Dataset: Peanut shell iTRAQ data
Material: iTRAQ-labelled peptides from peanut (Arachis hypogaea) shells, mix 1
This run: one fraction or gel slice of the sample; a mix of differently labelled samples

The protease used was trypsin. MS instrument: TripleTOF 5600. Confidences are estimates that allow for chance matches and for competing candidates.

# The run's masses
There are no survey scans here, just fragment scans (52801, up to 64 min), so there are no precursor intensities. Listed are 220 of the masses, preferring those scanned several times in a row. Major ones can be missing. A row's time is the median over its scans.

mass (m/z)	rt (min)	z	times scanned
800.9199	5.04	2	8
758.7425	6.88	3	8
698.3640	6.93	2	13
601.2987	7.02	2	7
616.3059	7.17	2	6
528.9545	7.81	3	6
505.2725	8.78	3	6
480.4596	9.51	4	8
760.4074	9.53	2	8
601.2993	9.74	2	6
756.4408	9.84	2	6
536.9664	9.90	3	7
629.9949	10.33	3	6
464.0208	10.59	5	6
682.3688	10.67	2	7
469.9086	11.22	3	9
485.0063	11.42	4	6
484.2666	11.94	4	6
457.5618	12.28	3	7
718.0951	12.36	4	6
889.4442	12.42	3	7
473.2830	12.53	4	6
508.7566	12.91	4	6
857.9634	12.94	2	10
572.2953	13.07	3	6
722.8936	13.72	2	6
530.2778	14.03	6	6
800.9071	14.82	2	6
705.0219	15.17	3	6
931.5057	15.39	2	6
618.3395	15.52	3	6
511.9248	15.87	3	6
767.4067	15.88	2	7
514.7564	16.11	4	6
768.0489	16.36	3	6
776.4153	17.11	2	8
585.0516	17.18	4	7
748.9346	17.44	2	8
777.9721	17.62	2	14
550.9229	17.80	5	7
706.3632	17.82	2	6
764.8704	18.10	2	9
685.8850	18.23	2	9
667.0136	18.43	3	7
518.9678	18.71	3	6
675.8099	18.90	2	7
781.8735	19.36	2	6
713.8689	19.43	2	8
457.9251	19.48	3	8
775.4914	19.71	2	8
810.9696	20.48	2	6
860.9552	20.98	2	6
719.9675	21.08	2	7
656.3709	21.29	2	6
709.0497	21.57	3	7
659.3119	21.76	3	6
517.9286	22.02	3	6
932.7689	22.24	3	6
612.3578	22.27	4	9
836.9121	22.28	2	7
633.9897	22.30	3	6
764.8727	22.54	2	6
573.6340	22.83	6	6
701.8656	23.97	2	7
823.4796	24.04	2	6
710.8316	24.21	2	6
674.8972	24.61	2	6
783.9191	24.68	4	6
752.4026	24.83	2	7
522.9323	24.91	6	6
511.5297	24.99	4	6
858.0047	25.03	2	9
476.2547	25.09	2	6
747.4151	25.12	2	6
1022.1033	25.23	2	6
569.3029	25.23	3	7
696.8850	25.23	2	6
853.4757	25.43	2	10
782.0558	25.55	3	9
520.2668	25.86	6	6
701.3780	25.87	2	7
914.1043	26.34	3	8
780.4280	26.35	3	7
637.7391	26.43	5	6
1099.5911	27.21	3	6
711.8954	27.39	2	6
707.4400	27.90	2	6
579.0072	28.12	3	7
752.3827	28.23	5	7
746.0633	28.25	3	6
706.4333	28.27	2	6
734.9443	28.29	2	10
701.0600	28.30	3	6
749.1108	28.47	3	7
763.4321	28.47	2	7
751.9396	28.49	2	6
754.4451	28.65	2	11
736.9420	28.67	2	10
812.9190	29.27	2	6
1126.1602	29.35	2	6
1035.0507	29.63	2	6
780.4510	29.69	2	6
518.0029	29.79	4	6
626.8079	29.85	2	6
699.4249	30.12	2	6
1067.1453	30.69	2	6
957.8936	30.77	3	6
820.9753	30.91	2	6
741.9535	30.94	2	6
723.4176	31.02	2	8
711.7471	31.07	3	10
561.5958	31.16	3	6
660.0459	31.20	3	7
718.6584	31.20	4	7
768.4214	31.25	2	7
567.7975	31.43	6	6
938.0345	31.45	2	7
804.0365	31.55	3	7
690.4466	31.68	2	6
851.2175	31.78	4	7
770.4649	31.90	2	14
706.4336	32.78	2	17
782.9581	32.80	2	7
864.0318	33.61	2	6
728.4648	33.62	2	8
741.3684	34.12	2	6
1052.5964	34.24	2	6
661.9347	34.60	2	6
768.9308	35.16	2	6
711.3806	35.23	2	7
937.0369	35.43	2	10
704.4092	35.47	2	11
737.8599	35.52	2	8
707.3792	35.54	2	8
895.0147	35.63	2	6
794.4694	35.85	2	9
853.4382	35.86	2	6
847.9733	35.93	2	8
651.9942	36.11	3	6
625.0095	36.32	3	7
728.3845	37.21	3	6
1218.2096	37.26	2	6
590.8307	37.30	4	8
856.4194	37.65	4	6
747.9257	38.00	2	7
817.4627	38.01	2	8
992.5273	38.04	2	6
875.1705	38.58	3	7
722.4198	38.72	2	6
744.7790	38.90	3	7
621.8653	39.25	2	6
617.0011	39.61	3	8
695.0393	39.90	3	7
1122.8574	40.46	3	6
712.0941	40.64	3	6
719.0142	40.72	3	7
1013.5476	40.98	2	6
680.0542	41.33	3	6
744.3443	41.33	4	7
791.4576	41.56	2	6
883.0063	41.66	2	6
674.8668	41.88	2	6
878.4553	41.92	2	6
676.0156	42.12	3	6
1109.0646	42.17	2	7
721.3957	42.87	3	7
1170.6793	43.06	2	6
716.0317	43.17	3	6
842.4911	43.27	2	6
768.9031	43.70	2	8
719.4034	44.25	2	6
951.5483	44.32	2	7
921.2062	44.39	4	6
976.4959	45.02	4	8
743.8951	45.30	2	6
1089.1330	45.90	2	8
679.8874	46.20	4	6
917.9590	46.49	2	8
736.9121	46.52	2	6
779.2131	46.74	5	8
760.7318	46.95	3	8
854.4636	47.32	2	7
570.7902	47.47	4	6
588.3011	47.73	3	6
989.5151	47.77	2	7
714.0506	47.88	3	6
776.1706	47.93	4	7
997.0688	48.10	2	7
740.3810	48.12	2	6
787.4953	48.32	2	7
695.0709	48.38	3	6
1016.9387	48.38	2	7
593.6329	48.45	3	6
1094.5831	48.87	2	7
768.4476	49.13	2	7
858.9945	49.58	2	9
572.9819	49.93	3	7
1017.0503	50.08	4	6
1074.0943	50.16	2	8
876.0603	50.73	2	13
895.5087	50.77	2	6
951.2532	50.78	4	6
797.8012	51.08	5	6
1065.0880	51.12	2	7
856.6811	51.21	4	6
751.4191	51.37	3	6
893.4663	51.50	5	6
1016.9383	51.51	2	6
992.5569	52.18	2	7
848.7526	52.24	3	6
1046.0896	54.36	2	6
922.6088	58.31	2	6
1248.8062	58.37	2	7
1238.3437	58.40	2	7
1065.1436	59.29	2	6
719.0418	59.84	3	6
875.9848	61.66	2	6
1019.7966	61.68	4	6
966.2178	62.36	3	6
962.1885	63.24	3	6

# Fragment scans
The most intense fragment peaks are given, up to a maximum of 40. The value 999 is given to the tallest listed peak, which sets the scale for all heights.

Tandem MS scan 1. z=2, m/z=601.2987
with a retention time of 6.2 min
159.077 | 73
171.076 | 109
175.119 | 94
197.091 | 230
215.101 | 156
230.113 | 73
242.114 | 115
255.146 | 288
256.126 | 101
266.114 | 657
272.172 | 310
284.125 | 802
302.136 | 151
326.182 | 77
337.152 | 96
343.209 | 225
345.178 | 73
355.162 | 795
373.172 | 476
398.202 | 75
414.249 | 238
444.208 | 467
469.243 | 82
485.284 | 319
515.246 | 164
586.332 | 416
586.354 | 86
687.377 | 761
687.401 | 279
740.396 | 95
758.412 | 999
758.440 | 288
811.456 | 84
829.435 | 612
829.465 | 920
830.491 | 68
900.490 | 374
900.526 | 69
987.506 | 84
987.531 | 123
Best hit: (+42.01)-ATSAAATTAAAPR
Estimated probability: 0.99
From: a variant or close relative of Small ribosomal subunit protein uS2 (Ahy_A07g036017, A0A445CF09)
Peak annotations: 159.077 -> int SA; 175.119 -> y(1); 197.091 -> b(2)-H2O; 215.101 -> b(2); 230.113 -> int SAA; 255.146 -> y(2)-NH3; 272.172 -> y(2); 284.125 -> b(3)-H2O; 302.136 -> b(3); 326.182 -> y(3)-NH3; 343.209 -> y(3); 345.178 -> a(4); 355.162 -> b(4)-H2O; 373.172 -> b(4); 414.249 -> y(4); 444.208 -> b(5); 485.284 -> y(5); 515.246 -> b(6); 586.332 -> y(6); 687.377 -> y(7); 740.396 -> y(8)-H2O; 758.412 -> y(8); 811.456 -> y(9)-H2O; 829.465 -> y(9); 900.490 -> y(10); 987.531 -> y(11)

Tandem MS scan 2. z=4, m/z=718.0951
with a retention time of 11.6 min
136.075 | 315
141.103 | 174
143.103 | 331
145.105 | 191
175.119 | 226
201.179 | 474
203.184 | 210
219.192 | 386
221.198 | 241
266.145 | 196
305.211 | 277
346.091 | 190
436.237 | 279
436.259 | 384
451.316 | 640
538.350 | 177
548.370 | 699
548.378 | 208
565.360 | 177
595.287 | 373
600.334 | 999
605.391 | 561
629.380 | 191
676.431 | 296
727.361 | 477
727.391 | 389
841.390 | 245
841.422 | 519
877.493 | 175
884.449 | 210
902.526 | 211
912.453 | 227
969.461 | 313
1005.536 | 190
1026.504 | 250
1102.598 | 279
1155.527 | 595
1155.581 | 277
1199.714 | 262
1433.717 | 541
Best hit: (+304.21)-MYQGGAGGEVDDDAPPAGGSGAGPK(+304.21)
Estimated probability: 0.99
From: Heat shock cognate 70 kDa protein (Ahy_A04g017187, A0A445DA98)
Peak annotations: 136.075 -> immonium Y; 305.211 -> cleaved tag; 436.259 -> b(1); 451.316 -> y(1); 548.370 -> y(2); 600.334 -> y(11)++; 605.391 -> y(3); 676.431 -> y(4); 727.361 -> b(3); 841.422 -> b(5); 877.493 -> y(7); 912.453 -> b(6); 969.461 -> b(7); 1026.504 -> b(8); 1102.598 -> y(10); 1155.527 -> b(9)

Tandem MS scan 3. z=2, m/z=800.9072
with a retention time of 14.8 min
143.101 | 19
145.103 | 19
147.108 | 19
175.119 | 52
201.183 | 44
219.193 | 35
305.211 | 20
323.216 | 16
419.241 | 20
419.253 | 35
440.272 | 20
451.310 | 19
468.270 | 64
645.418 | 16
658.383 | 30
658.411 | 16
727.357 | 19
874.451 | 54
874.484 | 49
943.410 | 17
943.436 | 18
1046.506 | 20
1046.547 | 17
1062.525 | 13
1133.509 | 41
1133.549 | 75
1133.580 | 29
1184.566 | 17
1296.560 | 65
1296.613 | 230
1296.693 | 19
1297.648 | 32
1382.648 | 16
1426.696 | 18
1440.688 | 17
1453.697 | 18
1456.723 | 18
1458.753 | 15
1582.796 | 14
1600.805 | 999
Best hit: (+304.21)-YSGDSELQLER
Estimated probability: 0.99
From: Tubulin beta chain (Ahy_B04g069891, A0A444ZDX1)
Peak annotations: 175.119 -> y(1); 305.211 -> cleaved tag; 440.272 -> a(1); 468.270 -> b(1); 658.383 -> y(5); 727.357 -> b(4); 874.451 -> y(7); 943.436 -> b(6); 1046.506 -> y(9); 1133.549 -> y(10); 1184.566 -> b(8); 1297.648 -> b(9); 1426.696 -> b(10); 1600.805 -> precursor

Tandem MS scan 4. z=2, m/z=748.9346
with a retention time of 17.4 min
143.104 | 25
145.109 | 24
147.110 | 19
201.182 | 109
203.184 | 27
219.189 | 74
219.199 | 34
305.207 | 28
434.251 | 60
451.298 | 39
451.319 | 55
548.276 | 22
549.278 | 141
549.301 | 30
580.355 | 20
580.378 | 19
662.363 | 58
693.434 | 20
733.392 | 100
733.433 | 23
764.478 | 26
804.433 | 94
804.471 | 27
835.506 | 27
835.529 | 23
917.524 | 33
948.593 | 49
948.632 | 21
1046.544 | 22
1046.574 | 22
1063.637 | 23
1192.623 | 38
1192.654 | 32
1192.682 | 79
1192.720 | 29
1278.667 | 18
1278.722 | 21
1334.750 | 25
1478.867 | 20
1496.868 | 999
Best hit: (+304.21)-EDLAALEK(+304.21)
Estimated probability: 0.99
From: Tubulin alpha chain (Ahy_A07g033303, A0A445BU13)
Peak annotations: 434.251 -> b(1); 451.319 -> y(1); 549.278 -> b(2); 580.355 -> y(2); 662.363 -> b(3); 693.434 -> y(3); 733.392 -> b(4); 764.478 -> y(4); 804.433 -> b(5); 835.529 -> y(5); 917.524 -> b(6); 948.593 -> y(6); 1046.574 -> b(7); 1063.637 -> y(7); 1496.868 -> precursor

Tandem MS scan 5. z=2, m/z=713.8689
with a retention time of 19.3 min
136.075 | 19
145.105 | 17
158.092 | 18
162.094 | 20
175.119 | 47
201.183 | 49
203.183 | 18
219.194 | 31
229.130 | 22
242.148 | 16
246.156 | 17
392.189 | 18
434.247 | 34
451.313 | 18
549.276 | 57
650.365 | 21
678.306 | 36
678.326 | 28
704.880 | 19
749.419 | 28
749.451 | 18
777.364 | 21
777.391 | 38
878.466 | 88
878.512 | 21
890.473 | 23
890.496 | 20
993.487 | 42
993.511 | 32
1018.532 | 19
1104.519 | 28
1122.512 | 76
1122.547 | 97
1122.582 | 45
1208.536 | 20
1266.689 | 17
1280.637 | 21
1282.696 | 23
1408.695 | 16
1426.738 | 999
Best hit: (+304.21)-EDEVLQYAR
Estimated probability: 0.99
From: ATP citrate synthase (Ahy_A05g025243, A0A445D8E6)
Peak annotations: 136.075 -> immonium Y; 158.092 -> y(1)-NH3; 175.119 -> y(1); 229.130 -> y(2)-NH3; 246.156 -> y(2); 392.189 -> y(3)-NH3; 434.247 -> b(1); 549.276 -> b(2); 650.365 -> y(5); 678.326 -> b(3); 704.880 -> precursor-H2O++; 749.419 -> y(6); 777.391 -> b(4); 878.466 -> y(7); 890.473 -> b(5); 993.511 -> y(8); 1018.532 -> b(6); 1426.738 -> precursor

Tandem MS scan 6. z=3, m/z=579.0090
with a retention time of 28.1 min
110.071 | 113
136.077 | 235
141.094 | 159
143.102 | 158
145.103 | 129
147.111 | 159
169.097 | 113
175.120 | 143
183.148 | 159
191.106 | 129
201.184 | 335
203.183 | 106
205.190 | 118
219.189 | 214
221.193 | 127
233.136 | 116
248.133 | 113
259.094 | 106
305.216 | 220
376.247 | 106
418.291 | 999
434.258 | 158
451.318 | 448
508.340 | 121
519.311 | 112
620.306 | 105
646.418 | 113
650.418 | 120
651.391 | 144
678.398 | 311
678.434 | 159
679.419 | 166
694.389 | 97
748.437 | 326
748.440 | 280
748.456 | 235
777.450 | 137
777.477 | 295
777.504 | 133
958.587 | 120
Best hit: (+304.21)-LPYVPLPAEK(+304.21)
Estimated probability: 0.98
From: 4-hydroxy-tetrahydrodipicolinate synthase (Ahy_B08g089121, A0A444XWV8)
Peak annotations: 136.077 -> immonium Y; 418.291 -> b(1); 451.318 -> y(1); 650.418 -> a(3); 651.391 -> y(3); 748.456 -> y(4); 777.477 -> b(4); 958.587 -> y(6)

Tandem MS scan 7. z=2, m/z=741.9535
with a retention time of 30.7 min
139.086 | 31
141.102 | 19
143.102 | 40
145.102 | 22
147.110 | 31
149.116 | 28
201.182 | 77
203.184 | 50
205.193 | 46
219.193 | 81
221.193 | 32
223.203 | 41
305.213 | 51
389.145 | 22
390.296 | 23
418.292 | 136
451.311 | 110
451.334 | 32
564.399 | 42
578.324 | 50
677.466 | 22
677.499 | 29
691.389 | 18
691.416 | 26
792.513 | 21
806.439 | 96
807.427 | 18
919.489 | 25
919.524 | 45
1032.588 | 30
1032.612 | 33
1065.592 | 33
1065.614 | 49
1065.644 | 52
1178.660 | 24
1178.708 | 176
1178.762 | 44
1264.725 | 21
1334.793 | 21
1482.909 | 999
Best hit: (+304.21)-IC(+57.02)LDILK(+304.21)
Estimated probability: 0.70
Other possibilities: (+304.21)-IC(+57.02)LEVLK(+304.21) [0.30]
From: UBC core domain-containing protein (Ahy_B01g051582, A0A445AMH7), if the peptide is right
Peak annotations for the first candidate: 305.213 -> cleaved tag; 390.296 -> a(1); 418.292 -> b(1); 451.311 -> y(1); 564.399 -> y(2); 578.324 -> b(2); 677.499 -> y(3); 691.416 -> b(3); 792.513 -> y(4); 806.439 -> b(4); 919.524 -> b(5); 1032.612 -> b(6); 1065.614 -> y(6); 1482.909 -> precursor

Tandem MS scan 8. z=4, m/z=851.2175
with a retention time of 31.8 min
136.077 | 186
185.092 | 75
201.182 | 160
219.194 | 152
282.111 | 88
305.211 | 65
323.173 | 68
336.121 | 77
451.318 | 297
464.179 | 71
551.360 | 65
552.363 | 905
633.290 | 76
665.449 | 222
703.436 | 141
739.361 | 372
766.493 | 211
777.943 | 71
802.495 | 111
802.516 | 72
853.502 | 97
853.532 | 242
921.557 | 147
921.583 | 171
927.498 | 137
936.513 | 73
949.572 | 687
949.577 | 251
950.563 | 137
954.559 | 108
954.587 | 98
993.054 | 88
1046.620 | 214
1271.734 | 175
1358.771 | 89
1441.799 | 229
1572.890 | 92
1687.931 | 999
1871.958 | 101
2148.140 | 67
Best hit: (+304.21)-RLEVFPPQSTLDPSIYGDQTSTITK(+304.21)
Estimated probability: 0.99
From: Lipoxygenase (DS421_19g647410, A0A6B9V5K7)
Peak annotations: 136.077 -> immonium Y; 185.092 -> int PS; 305.211 -> cleaved tag; 323.173 -> int PPQ; 336.121 -> int YGD; 451.318 -> y(1); 464.179 -> int YGDQ; 552.363 -> y(2); 633.290 -> int PSIYGD; 665.449 -> y(3); 703.436 -> b(3); 766.493 -> y(4); 777.943 -> b(11)-H2O++; 802.516 -> b(4); 853.532 -> y(5); 921.583 -> a(5); 927.498 -> b(14)-H2O++; 936.513 -> b(14)++; 949.577 -> b(5); 954.587 -> y(6); 993.054 -> b(15)++; 1046.620 -> b(6); 1271.734 -> b(8); 1358.771 -> b(9); 1441.799 -> b(10)-H2O; 1572.890 -> b(11); 1687.931 -> b(12); 2148.140 -> b(16)

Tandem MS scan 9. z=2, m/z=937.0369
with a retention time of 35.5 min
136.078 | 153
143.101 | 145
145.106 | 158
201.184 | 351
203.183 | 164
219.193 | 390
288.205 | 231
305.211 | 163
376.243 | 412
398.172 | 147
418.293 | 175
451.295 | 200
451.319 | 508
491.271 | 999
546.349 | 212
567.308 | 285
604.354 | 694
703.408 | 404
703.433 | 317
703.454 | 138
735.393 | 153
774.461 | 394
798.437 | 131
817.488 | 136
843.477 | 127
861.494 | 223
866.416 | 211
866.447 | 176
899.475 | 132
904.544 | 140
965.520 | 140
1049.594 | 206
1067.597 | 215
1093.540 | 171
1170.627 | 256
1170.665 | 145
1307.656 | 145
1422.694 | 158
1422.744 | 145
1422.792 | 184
Best hit: (+304.21)-ADLVASLTMTDK(+304.21)
Estimated probability: 0.99
From: Mitochondrial outer membrane protein porin (Ahy_A10g047731, A0A445B3G3)
Peak annotations: 305.211 -> cleaved tag; 376.243 -> b(1); 451.319 -> y(1); 491.271 -> b(2); 604.354 -> b(3); 703.433 -> b(4); 774.461 -> b(5); 798.437 -> y(4); 843.477 -> b(6)-H2O; 861.494 -> b(6); 899.475 -> y(5); 1170.627 -> y(8); 1422.744 -> b(11)

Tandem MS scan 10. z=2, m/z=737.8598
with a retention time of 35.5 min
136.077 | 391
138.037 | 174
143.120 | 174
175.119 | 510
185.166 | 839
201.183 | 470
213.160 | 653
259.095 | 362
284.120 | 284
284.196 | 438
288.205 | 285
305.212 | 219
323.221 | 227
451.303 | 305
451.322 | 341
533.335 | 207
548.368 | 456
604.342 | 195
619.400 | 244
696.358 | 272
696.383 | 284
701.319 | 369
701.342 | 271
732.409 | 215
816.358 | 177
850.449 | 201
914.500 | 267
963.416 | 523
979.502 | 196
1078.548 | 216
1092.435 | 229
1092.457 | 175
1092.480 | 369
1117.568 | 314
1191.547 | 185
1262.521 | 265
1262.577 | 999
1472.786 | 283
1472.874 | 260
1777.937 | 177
Best hit: VIAVEFDTFYDR
Estimated probability: 0.99
From: a variant or close relative of Legume lectin domain-containing protein (Ahy_A09g041451, A0A445BCT0)
Peak annotations: 136.077 -> immonium Y; 175.119 -> y(1); 185.166 -> a(2); 213.160 -> b(2); 284.196 -> b(3); 701.319 -> y(5); 816.358 -> y(6); 963.416 -> y(7); 1092.457 -> y(8); 1191.547 -> y(9); 1262.577 -> y(10)

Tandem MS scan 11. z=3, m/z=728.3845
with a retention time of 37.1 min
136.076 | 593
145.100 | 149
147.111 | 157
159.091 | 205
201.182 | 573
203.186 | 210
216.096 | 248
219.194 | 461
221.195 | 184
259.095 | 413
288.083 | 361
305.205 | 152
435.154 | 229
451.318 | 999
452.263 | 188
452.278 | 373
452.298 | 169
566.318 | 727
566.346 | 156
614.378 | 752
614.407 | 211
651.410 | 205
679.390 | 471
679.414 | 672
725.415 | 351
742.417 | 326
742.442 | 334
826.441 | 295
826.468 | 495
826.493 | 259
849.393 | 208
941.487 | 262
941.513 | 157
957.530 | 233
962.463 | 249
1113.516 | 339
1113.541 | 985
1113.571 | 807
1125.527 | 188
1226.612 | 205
Best hit: (+304.21)-FNLFDGDISQQYK(+304.21)
Estimated probability: 0.99
From: Bet v I/Major latex protein domain-containing protein (Ahy_A08g040489, A0A445BZQ8)
Peak annotations: 136.076 -> immonium Y; 216.096 -> int SQ; 288.083 -> int DGD; 451.318 -> y(1); 452.278 -> b(1); 566.318 -> b(2); 614.378 -> y(2); 651.410 -> a(3); 679.414 -> b(3); 725.415 -> y(3)-NH3; 742.442 -> y(3); 826.468 -> b(4); 941.513 -> b(5); 957.530 -> y(5); 1113.541 -> b(7); 1226.612 -> b(8)

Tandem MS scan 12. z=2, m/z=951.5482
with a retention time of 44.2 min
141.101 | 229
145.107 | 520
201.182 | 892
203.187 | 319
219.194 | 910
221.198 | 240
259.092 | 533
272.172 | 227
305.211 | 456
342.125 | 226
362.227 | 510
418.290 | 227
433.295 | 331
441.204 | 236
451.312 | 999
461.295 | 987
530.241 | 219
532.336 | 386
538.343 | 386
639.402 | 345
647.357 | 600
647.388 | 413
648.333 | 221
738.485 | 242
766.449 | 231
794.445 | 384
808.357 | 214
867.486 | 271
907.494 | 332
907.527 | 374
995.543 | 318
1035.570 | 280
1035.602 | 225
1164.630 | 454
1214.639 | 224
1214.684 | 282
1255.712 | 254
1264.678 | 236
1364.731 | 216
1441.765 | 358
Best hit: (+304.21)-GVADFLQEVTSK(+304.21)
Estimated probability: 0.99
From: ABC transporter domain-containing protein (Ahy_B06g083190, A0A444YPM1)
Peak annotations: 305.211 -> cleaved tag; 362.227 -> b(1); 451.312 -> y(1); 461.295 -> b(2); 532.336 -> b(3); 538.343 -> y(2); 639.402 -> y(3); 647.357 -> b(4); 794.445 -> b(5); 867.486 -> y(5); 907.527 -> b(6); 995.543 -> y(6); 1035.570 -> b(7); 1164.630 -> b(8); 1255.712 -> y(8); 1364.731 -> b(10); 1441.765 -> y(10)

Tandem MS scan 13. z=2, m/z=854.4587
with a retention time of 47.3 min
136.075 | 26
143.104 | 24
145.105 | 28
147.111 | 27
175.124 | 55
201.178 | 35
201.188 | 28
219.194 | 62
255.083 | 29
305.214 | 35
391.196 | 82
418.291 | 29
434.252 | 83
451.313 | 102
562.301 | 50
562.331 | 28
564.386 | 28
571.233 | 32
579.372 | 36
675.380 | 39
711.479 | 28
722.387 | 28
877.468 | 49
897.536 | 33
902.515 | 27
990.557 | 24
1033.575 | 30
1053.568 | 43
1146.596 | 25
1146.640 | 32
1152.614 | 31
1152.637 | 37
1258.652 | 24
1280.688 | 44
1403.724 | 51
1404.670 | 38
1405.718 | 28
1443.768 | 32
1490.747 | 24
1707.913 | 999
Best hit: (+304.21)-EQIMALLVDSER
Estimated probability: 0.90
From: C2 domain-containing protein (Ahy_A03g011334, A0A445DQI9)
Peak annotations: 305.214 -> cleaved tag; 391.196 -> y(3); 434.252 -> b(1); 877.468 -> b(5); 990.557 -> b(6); 1146.640 -> y(10); 1707.913 -> precursor

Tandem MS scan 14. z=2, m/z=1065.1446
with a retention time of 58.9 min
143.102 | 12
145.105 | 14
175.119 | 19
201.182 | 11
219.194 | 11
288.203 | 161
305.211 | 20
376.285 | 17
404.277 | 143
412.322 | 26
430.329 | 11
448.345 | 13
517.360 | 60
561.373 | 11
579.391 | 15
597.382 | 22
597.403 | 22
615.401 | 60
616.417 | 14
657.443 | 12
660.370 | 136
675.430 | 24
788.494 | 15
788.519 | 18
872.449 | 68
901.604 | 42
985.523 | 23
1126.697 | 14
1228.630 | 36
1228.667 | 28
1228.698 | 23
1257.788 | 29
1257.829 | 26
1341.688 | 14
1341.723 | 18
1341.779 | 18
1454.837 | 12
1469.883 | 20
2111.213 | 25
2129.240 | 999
Best hit: (+304.21)-VIGTLLGSVLPDGTVDIR
Estimated probability: 0.99
From: Eukaryotic translation initiation factor 3 subunit F (Ahy_A10g049714, A0A444X2Q0)
Peak annotations: 175.119 -> y(1); 288.203 -> y(2); 305.211 -> cleaved tag; 376.285 -> a(1); 404.277 -> b(1); 517.360 -> b(2); 660.370 -> y(6); 675.430 -> b(4); 788.519 -> b(5); 872.449 -> y(8); 901.604 -> b(6); 985.523 -> y(9); 1126.697 -> b(9)-H2O; 1228.667 -> y(12); 1257.788 -> b(10); 1341.723 -> y(13); 1454.837 -> y(14); 1469.883 -> b(12); 2129.240 -> precursor

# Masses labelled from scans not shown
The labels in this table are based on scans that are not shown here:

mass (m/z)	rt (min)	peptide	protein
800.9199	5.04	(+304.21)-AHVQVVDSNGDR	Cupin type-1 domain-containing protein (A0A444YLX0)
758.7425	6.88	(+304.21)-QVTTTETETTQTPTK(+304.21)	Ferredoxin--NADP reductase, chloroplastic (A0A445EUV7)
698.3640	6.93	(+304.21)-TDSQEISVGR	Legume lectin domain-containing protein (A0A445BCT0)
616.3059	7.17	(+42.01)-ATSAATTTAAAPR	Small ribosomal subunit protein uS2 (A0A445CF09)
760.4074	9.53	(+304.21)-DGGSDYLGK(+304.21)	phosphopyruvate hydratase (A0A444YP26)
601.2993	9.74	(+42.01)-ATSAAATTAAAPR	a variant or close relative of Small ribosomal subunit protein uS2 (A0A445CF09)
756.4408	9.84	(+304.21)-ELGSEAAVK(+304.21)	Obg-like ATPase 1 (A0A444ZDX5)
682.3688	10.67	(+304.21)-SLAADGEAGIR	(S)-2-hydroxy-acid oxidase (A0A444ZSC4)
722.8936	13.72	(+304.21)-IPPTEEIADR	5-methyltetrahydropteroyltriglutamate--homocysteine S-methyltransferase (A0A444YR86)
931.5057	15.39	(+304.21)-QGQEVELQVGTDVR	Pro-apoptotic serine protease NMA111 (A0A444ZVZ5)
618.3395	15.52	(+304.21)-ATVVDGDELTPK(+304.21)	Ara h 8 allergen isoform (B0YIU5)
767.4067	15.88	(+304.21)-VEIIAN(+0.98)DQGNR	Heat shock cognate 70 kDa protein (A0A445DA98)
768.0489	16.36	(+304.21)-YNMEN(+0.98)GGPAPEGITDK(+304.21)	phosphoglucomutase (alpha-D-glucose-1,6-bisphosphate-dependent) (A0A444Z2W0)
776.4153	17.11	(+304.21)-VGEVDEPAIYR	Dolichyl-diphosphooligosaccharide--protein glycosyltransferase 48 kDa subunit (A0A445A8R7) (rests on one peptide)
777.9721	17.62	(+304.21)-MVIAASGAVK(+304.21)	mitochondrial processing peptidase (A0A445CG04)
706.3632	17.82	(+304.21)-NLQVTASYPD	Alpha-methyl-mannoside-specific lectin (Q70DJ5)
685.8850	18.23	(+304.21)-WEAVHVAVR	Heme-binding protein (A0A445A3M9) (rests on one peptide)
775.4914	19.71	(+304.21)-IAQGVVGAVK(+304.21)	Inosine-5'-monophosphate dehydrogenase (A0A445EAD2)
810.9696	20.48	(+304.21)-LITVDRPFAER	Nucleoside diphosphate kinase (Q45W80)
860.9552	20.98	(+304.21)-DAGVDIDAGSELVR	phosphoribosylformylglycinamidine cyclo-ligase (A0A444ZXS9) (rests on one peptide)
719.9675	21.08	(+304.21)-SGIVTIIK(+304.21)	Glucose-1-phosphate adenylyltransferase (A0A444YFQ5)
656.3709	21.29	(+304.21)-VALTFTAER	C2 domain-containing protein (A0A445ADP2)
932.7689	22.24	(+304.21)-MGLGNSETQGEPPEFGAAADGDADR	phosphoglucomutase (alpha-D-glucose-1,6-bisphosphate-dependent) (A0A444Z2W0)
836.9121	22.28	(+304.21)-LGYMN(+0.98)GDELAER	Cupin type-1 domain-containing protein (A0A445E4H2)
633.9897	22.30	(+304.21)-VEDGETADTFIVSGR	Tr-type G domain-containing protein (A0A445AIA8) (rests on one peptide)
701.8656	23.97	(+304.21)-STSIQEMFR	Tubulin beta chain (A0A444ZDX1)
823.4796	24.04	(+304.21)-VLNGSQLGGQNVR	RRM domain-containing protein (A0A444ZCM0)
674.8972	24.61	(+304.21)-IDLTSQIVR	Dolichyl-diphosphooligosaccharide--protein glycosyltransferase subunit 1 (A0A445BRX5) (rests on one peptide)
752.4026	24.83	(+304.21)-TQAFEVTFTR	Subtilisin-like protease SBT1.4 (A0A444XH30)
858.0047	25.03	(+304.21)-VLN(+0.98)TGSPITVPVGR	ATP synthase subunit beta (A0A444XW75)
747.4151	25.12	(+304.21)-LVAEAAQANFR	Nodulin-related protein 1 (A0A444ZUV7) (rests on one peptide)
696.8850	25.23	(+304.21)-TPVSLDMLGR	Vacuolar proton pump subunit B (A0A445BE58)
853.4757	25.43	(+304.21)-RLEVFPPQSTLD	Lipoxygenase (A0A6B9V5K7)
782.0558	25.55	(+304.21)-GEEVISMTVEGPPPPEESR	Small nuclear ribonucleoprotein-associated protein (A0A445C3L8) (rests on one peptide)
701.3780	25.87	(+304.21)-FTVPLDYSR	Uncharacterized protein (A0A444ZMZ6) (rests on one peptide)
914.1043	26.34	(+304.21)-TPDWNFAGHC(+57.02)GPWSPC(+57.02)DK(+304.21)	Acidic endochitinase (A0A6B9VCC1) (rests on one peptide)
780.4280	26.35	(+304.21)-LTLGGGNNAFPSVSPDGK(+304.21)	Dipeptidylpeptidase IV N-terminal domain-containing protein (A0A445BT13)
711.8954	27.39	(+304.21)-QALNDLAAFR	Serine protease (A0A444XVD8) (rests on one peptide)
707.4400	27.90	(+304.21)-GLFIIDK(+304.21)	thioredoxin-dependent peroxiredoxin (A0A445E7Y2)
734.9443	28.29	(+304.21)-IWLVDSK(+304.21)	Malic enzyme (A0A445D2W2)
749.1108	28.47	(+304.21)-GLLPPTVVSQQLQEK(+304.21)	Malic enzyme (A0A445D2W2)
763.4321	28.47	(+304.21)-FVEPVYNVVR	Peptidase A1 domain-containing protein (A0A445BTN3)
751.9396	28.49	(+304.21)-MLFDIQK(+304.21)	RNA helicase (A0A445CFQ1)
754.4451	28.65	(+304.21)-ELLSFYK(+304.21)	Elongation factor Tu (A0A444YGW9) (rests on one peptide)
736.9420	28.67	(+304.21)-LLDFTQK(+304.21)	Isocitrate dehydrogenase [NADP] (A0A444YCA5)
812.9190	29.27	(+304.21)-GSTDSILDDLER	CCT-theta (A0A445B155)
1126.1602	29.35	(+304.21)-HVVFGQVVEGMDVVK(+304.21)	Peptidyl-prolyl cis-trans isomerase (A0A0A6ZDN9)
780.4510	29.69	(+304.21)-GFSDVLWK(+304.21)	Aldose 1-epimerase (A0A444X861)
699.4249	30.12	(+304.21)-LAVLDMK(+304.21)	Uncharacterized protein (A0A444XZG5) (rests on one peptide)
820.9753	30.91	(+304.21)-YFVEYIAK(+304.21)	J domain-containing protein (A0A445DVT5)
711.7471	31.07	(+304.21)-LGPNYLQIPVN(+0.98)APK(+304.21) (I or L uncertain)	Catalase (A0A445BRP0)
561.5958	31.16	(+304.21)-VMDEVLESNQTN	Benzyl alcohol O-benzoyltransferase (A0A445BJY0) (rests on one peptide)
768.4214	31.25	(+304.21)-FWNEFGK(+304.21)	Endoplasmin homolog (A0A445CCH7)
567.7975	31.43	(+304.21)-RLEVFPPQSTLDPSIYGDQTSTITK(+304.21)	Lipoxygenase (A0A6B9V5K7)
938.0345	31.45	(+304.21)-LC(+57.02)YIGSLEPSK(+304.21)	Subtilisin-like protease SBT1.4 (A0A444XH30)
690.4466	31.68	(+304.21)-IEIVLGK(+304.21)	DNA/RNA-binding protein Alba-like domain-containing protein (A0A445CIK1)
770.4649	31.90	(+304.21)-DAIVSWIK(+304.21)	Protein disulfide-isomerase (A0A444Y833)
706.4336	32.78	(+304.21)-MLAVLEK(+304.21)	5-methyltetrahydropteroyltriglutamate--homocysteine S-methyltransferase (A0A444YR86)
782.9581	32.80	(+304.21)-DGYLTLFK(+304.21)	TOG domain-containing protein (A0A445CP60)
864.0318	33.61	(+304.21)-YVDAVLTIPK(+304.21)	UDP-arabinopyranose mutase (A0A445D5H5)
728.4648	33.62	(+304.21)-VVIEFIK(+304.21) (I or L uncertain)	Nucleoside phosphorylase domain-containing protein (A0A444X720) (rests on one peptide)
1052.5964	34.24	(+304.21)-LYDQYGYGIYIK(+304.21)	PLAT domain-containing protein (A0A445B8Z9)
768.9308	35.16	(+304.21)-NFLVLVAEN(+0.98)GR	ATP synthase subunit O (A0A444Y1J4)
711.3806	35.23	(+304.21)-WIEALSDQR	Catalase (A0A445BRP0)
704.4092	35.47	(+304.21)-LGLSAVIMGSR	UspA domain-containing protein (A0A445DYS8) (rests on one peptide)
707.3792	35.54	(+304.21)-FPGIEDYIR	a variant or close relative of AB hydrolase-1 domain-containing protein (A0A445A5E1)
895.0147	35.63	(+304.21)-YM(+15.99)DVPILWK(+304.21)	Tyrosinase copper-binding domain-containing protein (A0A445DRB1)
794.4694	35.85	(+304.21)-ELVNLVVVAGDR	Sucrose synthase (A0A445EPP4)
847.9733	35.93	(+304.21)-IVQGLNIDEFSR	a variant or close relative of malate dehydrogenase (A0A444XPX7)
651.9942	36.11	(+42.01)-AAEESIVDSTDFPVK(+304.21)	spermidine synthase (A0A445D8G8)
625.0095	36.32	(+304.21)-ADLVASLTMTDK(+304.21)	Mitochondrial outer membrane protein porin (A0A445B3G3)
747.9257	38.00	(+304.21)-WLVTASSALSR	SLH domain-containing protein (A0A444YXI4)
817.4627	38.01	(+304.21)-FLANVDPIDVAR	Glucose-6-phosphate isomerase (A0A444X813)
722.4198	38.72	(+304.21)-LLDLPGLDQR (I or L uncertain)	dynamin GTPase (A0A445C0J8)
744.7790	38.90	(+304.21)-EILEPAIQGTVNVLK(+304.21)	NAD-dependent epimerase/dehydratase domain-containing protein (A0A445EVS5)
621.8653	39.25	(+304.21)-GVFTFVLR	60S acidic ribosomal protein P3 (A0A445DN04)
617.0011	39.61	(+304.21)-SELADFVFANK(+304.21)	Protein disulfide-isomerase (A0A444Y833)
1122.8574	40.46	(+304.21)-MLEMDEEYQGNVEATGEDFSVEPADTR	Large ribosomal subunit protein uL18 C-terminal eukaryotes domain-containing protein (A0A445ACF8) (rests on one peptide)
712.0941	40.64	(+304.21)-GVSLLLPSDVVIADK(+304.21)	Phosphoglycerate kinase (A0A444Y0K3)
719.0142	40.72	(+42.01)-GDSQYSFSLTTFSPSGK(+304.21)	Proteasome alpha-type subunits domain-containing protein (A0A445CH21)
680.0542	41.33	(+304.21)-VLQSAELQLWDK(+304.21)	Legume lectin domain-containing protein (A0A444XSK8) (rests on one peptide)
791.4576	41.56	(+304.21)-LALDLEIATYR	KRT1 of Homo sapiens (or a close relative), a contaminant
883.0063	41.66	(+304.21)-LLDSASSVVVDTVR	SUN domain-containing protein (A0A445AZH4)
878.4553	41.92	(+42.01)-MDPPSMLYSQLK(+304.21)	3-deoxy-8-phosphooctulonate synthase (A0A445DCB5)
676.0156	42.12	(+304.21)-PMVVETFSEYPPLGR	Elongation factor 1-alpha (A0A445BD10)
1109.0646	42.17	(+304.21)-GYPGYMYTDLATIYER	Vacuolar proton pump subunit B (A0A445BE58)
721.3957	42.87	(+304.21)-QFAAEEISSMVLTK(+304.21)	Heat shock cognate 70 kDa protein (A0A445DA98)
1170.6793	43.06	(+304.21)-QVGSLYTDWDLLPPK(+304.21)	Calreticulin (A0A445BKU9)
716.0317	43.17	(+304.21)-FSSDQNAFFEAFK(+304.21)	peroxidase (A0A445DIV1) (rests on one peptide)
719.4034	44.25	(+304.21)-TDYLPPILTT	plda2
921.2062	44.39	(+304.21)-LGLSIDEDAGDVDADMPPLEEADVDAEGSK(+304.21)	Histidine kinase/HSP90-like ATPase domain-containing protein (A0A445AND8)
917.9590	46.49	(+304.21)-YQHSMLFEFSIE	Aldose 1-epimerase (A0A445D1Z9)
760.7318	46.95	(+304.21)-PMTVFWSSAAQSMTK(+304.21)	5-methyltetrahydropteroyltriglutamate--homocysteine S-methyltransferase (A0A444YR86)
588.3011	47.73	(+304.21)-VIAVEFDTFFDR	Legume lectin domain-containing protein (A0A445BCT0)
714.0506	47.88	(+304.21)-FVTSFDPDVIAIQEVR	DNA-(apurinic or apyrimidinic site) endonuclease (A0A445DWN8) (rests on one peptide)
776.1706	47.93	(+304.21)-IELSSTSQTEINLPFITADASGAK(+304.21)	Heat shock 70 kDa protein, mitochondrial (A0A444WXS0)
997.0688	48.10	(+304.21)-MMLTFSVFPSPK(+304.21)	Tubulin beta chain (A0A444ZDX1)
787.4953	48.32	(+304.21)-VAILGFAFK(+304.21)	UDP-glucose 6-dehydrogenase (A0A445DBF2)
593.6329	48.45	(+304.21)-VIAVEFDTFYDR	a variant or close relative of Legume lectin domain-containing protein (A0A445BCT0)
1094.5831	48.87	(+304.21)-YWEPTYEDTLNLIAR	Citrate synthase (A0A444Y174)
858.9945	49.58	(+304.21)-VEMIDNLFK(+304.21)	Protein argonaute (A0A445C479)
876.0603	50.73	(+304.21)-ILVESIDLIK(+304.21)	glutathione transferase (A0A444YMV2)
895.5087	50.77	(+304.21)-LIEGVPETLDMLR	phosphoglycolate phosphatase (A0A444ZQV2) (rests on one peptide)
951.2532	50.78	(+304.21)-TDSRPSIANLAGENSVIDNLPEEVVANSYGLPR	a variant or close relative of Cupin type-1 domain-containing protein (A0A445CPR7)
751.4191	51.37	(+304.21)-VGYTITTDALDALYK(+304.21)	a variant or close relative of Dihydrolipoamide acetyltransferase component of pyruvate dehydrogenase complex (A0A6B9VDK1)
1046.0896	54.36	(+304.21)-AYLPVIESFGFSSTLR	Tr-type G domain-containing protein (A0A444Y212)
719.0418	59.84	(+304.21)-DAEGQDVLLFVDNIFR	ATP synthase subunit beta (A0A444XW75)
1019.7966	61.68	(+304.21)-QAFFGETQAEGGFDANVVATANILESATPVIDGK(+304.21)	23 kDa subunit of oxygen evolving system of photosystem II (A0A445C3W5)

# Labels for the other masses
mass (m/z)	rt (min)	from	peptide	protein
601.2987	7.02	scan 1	(+42.01)-ATSAAATTAAAPR	a variant or close relative of Small ribosomal subunit protein uS2 (A0A445CF09)
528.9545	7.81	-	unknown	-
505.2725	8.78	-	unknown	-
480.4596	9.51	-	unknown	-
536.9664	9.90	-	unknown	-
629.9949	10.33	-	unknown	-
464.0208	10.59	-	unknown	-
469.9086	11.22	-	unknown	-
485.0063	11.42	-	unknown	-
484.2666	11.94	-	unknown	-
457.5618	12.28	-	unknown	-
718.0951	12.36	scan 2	(+304.21)-MYQGGAGGEVDDDAPPAGGSGAGPK(+304.21)	Heat shock cognate 70 kDa protein (A0A445DA98)
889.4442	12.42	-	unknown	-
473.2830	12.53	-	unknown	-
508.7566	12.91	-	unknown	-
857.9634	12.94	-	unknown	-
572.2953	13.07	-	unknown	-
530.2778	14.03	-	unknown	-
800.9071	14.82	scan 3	(+304.21)-YSGDSELQLER	Tubulin beta chain (A0A444ZDX1)
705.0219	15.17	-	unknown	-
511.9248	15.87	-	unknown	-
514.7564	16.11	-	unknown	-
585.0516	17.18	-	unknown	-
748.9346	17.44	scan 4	(+304.21)-EDLAALEK(+304.21)	Tubulin alpha chain (A0A445BU13)
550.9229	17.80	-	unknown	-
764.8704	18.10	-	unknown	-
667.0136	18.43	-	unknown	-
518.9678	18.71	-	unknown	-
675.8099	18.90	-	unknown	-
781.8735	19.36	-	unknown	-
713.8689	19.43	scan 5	(+304.21)-EDEVLQYAR	ATP citrate synthase (A0A445D8E6)
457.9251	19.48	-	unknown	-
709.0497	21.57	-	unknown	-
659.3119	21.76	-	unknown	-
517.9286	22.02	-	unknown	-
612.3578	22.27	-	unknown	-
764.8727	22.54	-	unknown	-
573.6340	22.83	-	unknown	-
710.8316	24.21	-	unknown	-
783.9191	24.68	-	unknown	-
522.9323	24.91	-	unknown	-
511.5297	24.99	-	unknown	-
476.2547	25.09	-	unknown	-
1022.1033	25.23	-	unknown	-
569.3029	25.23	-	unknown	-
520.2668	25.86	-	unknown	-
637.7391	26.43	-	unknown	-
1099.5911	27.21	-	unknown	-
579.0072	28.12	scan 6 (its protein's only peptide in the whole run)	(+304.21)-LPYVPLPAEK(+304.21)	4-hydroxy-tetrahydrodipicolinate synthase (A0A444XWV8) (rests on one peptide)
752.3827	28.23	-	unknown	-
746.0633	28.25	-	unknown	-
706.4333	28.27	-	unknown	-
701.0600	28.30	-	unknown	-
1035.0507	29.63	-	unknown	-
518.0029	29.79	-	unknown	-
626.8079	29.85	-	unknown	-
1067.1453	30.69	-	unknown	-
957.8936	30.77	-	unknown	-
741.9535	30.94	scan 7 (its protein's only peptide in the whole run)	(+304.21)-IC(+57.02)LDILK(+304.21) (uncertain)	UBC core domain-containing protein (A0A445AMH7), if the peptide is right (rests on one peptide)
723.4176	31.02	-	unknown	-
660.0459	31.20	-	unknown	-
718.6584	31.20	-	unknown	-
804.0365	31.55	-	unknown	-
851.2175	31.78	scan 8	(+304.21)-RLEVFPPQSTLDPSIYGDQTSTITK(+304.21)	Lipoxygenase (A0A6B9V5K7)
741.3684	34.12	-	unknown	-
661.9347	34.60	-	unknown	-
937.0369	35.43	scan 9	(+304.21)-ADLVASLTMTDK(+304.21)	Mitochondrial outer membrane protein porin (A0A445B3G3)
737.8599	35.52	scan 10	VIAVEFDTFYDR	a variant or close relative of Legume lectin domain-containing protein (A0A445BCT0)
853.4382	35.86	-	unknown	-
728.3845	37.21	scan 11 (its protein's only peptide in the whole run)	(+304.21)-FNLFDGDISQQYK(+304.21)	Bet v I/Major latex protein domain-containing protein (A0A445BZQ8) (rests on one peptide)
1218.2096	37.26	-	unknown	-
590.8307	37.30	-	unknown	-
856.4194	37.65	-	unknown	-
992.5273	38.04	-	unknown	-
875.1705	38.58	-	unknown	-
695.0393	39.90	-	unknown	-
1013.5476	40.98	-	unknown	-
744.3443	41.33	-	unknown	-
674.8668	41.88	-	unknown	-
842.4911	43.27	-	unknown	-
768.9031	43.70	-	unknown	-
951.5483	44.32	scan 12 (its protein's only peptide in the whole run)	(+304.21)-GVADFLQEVTSK(+304.21)	ABC transporter domain-containing protein (A0A444YPM1) (rests on one peptide)
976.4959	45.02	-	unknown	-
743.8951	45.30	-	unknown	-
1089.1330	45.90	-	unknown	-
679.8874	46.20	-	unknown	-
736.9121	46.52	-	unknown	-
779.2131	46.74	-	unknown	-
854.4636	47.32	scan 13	(+304.21)-EQIMALLVDSER	C2 domain-containing protein (A0A445DQI9)
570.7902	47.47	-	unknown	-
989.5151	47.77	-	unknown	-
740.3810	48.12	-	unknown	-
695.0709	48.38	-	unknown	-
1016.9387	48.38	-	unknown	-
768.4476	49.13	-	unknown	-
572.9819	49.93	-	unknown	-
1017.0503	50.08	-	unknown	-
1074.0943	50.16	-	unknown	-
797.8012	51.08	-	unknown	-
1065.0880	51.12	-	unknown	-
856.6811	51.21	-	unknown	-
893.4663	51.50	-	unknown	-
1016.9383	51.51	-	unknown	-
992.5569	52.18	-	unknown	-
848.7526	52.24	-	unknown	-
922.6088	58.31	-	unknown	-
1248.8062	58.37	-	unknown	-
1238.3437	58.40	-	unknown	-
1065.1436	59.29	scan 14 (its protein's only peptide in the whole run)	(+304.21)-VIGTLLGSVLPDGTVDIR	Eukaryotic translation initiation factor 3 subunit F (A0A444X2Q0) (rests on one peptide)
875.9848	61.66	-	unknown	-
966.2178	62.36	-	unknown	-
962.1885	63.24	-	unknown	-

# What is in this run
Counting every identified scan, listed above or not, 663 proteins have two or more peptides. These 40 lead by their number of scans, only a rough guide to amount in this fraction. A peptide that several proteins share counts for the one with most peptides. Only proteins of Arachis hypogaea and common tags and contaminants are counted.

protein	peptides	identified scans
Alpha-methyl-mannoside-specific lectin (Q70DJ5)	10	530
Glyceraldehyde-3-phosphate dehydrogenase (Ahy_B08g088981, A0A444XWG6)	12	168
Heat shock cognate 70 kDa protein (Ahy_A04g017187, A0A445DA98)	29	162
Lipoxygenase (DS421_19g647410, A0A6B9V5K7)	18	131
Legume lectin domain-containing protein (Ahy_A09g041451, A0A445BCT0)	19	111
Malic enzyme (Ahy_A05g023259, A0A445D2W2)	10	83
Tr-type G domain-containing protein (Ahy_B08g091358, A0A444Y212)	7	77
33 kDa subunit of oxygen evolving system of photosystem II (Ahy_A01g004653, A0A445EWR5)	6	69
Legume lectin domain-containing protein (Ahy_A09g041438, A0A445BCR7)	5	66
malate dehydrogenase (Ahy_B09g097821, A0A444XPX7)	6	53
Malate dehydrogenase (Ahy_B03g066347, A0A445A3S6)	4	52
Phospholipase D (plda2, Q2HWT8)	12	50
Tubulin beta chain (Ahy_B04g069891, A0A444ZDX1)	11	49
Glutaredoxin-dependent peroxiredoxin (Ahy_B03g062420, A0A444ZU75)	3	48
Cupin type-1 domain-containing protein (Ahy_A06g027766, A0A445CPR7)	14	46
5-methyltetrahydropteroyltriglutamate--homocysteine S-methyltransferase (Ahy_B06g084100, A0A444YR86)	11	45
Uncharacterized protein (Ahy_A05g023646, A0A445D4P4)	5	44
Cupin type-1 domain-containing protein (Ahy_A03g010686, A0A445DN63)	5	43
transketolase (Ahy_B09g099515, A0A444XUY6)	4	42
Catalase (Ahy_A08g037744, A0A445BRP0)	14	41
Lipoxygenase (Ahy_A09g045482, A0A445BMH6)	13	40
Sucrose synthase (Ahy_A01g001757, A0A445EPP4)	10	40
Ribulose bisphosphate carboxylase large chain (rbcL, A0A191UJ50)	6	40
Succinate--CoA ligase [ADP-forming] subunit beta, mitochondrial (Ahy_A02g009260, A0A445EGP6)	3	40
6-phosphogluconate dehydrogenase, decarboxylating (Ahy_A04g017421, A0A445DAZ1)	8	38
ATP synthase subunit delta', mitochondrial (DS421_19g648370, A0A6B9V7J1)	2	36
PLAT domain-containing protein (Ahy_A10g050261, A0A445B8Z9)	4	35
Vacuolar proton pump subunit B (Ahy_A09g041904, A0A445BE58)	7	34
Heat shock 70 kDa protein, mitochondrial (Ahy_B10g100794, A0A444WXS0)	4	34
Phosphoglycerate kinase (Ahy_B08g090730, A0A444Y0K3)	6	33
Protein disulfide-isomerase (Ahy_B08g094091, A0A444Y833)	3	32
Peptidyl-prolyl cis-trans isomerase (Ahy_A03g016268, A0A0A6ZDN9)	2	32
Ara h 8 allergen isoform (Ahy_Scaffold6g108211, B0YIU5)	8	31
phosphoglucomutase (alpha-D-glucose-1,6-bisphosphate-dependent) (Ahy_A05g022320, A0A444Z2W0)	4	30
Small ribosomal subunit protein uS2 (Ahy_A07g036017, A0A445CF09)	3	30
ATP synthase subunit beta, plastid (Ahy_B02g059665, A0A445AGZ1)	7	29
Hyaluronan/mRNA-binding protein domain-containing protein (Ahy_A04g017818, A0A445DC77)	7	29
Proteasome alpha-type subunits domain-containing protein (Ahy_A07g036828, A0A445CH21)	2	29
V-type proton ATPase catalytic subunit A (Ahy_A04g021649, A0A445DLJ6)	12	28
Phosphoglycerate kinase (Ahy_B08g090732, A0A444Y0J8)	5	28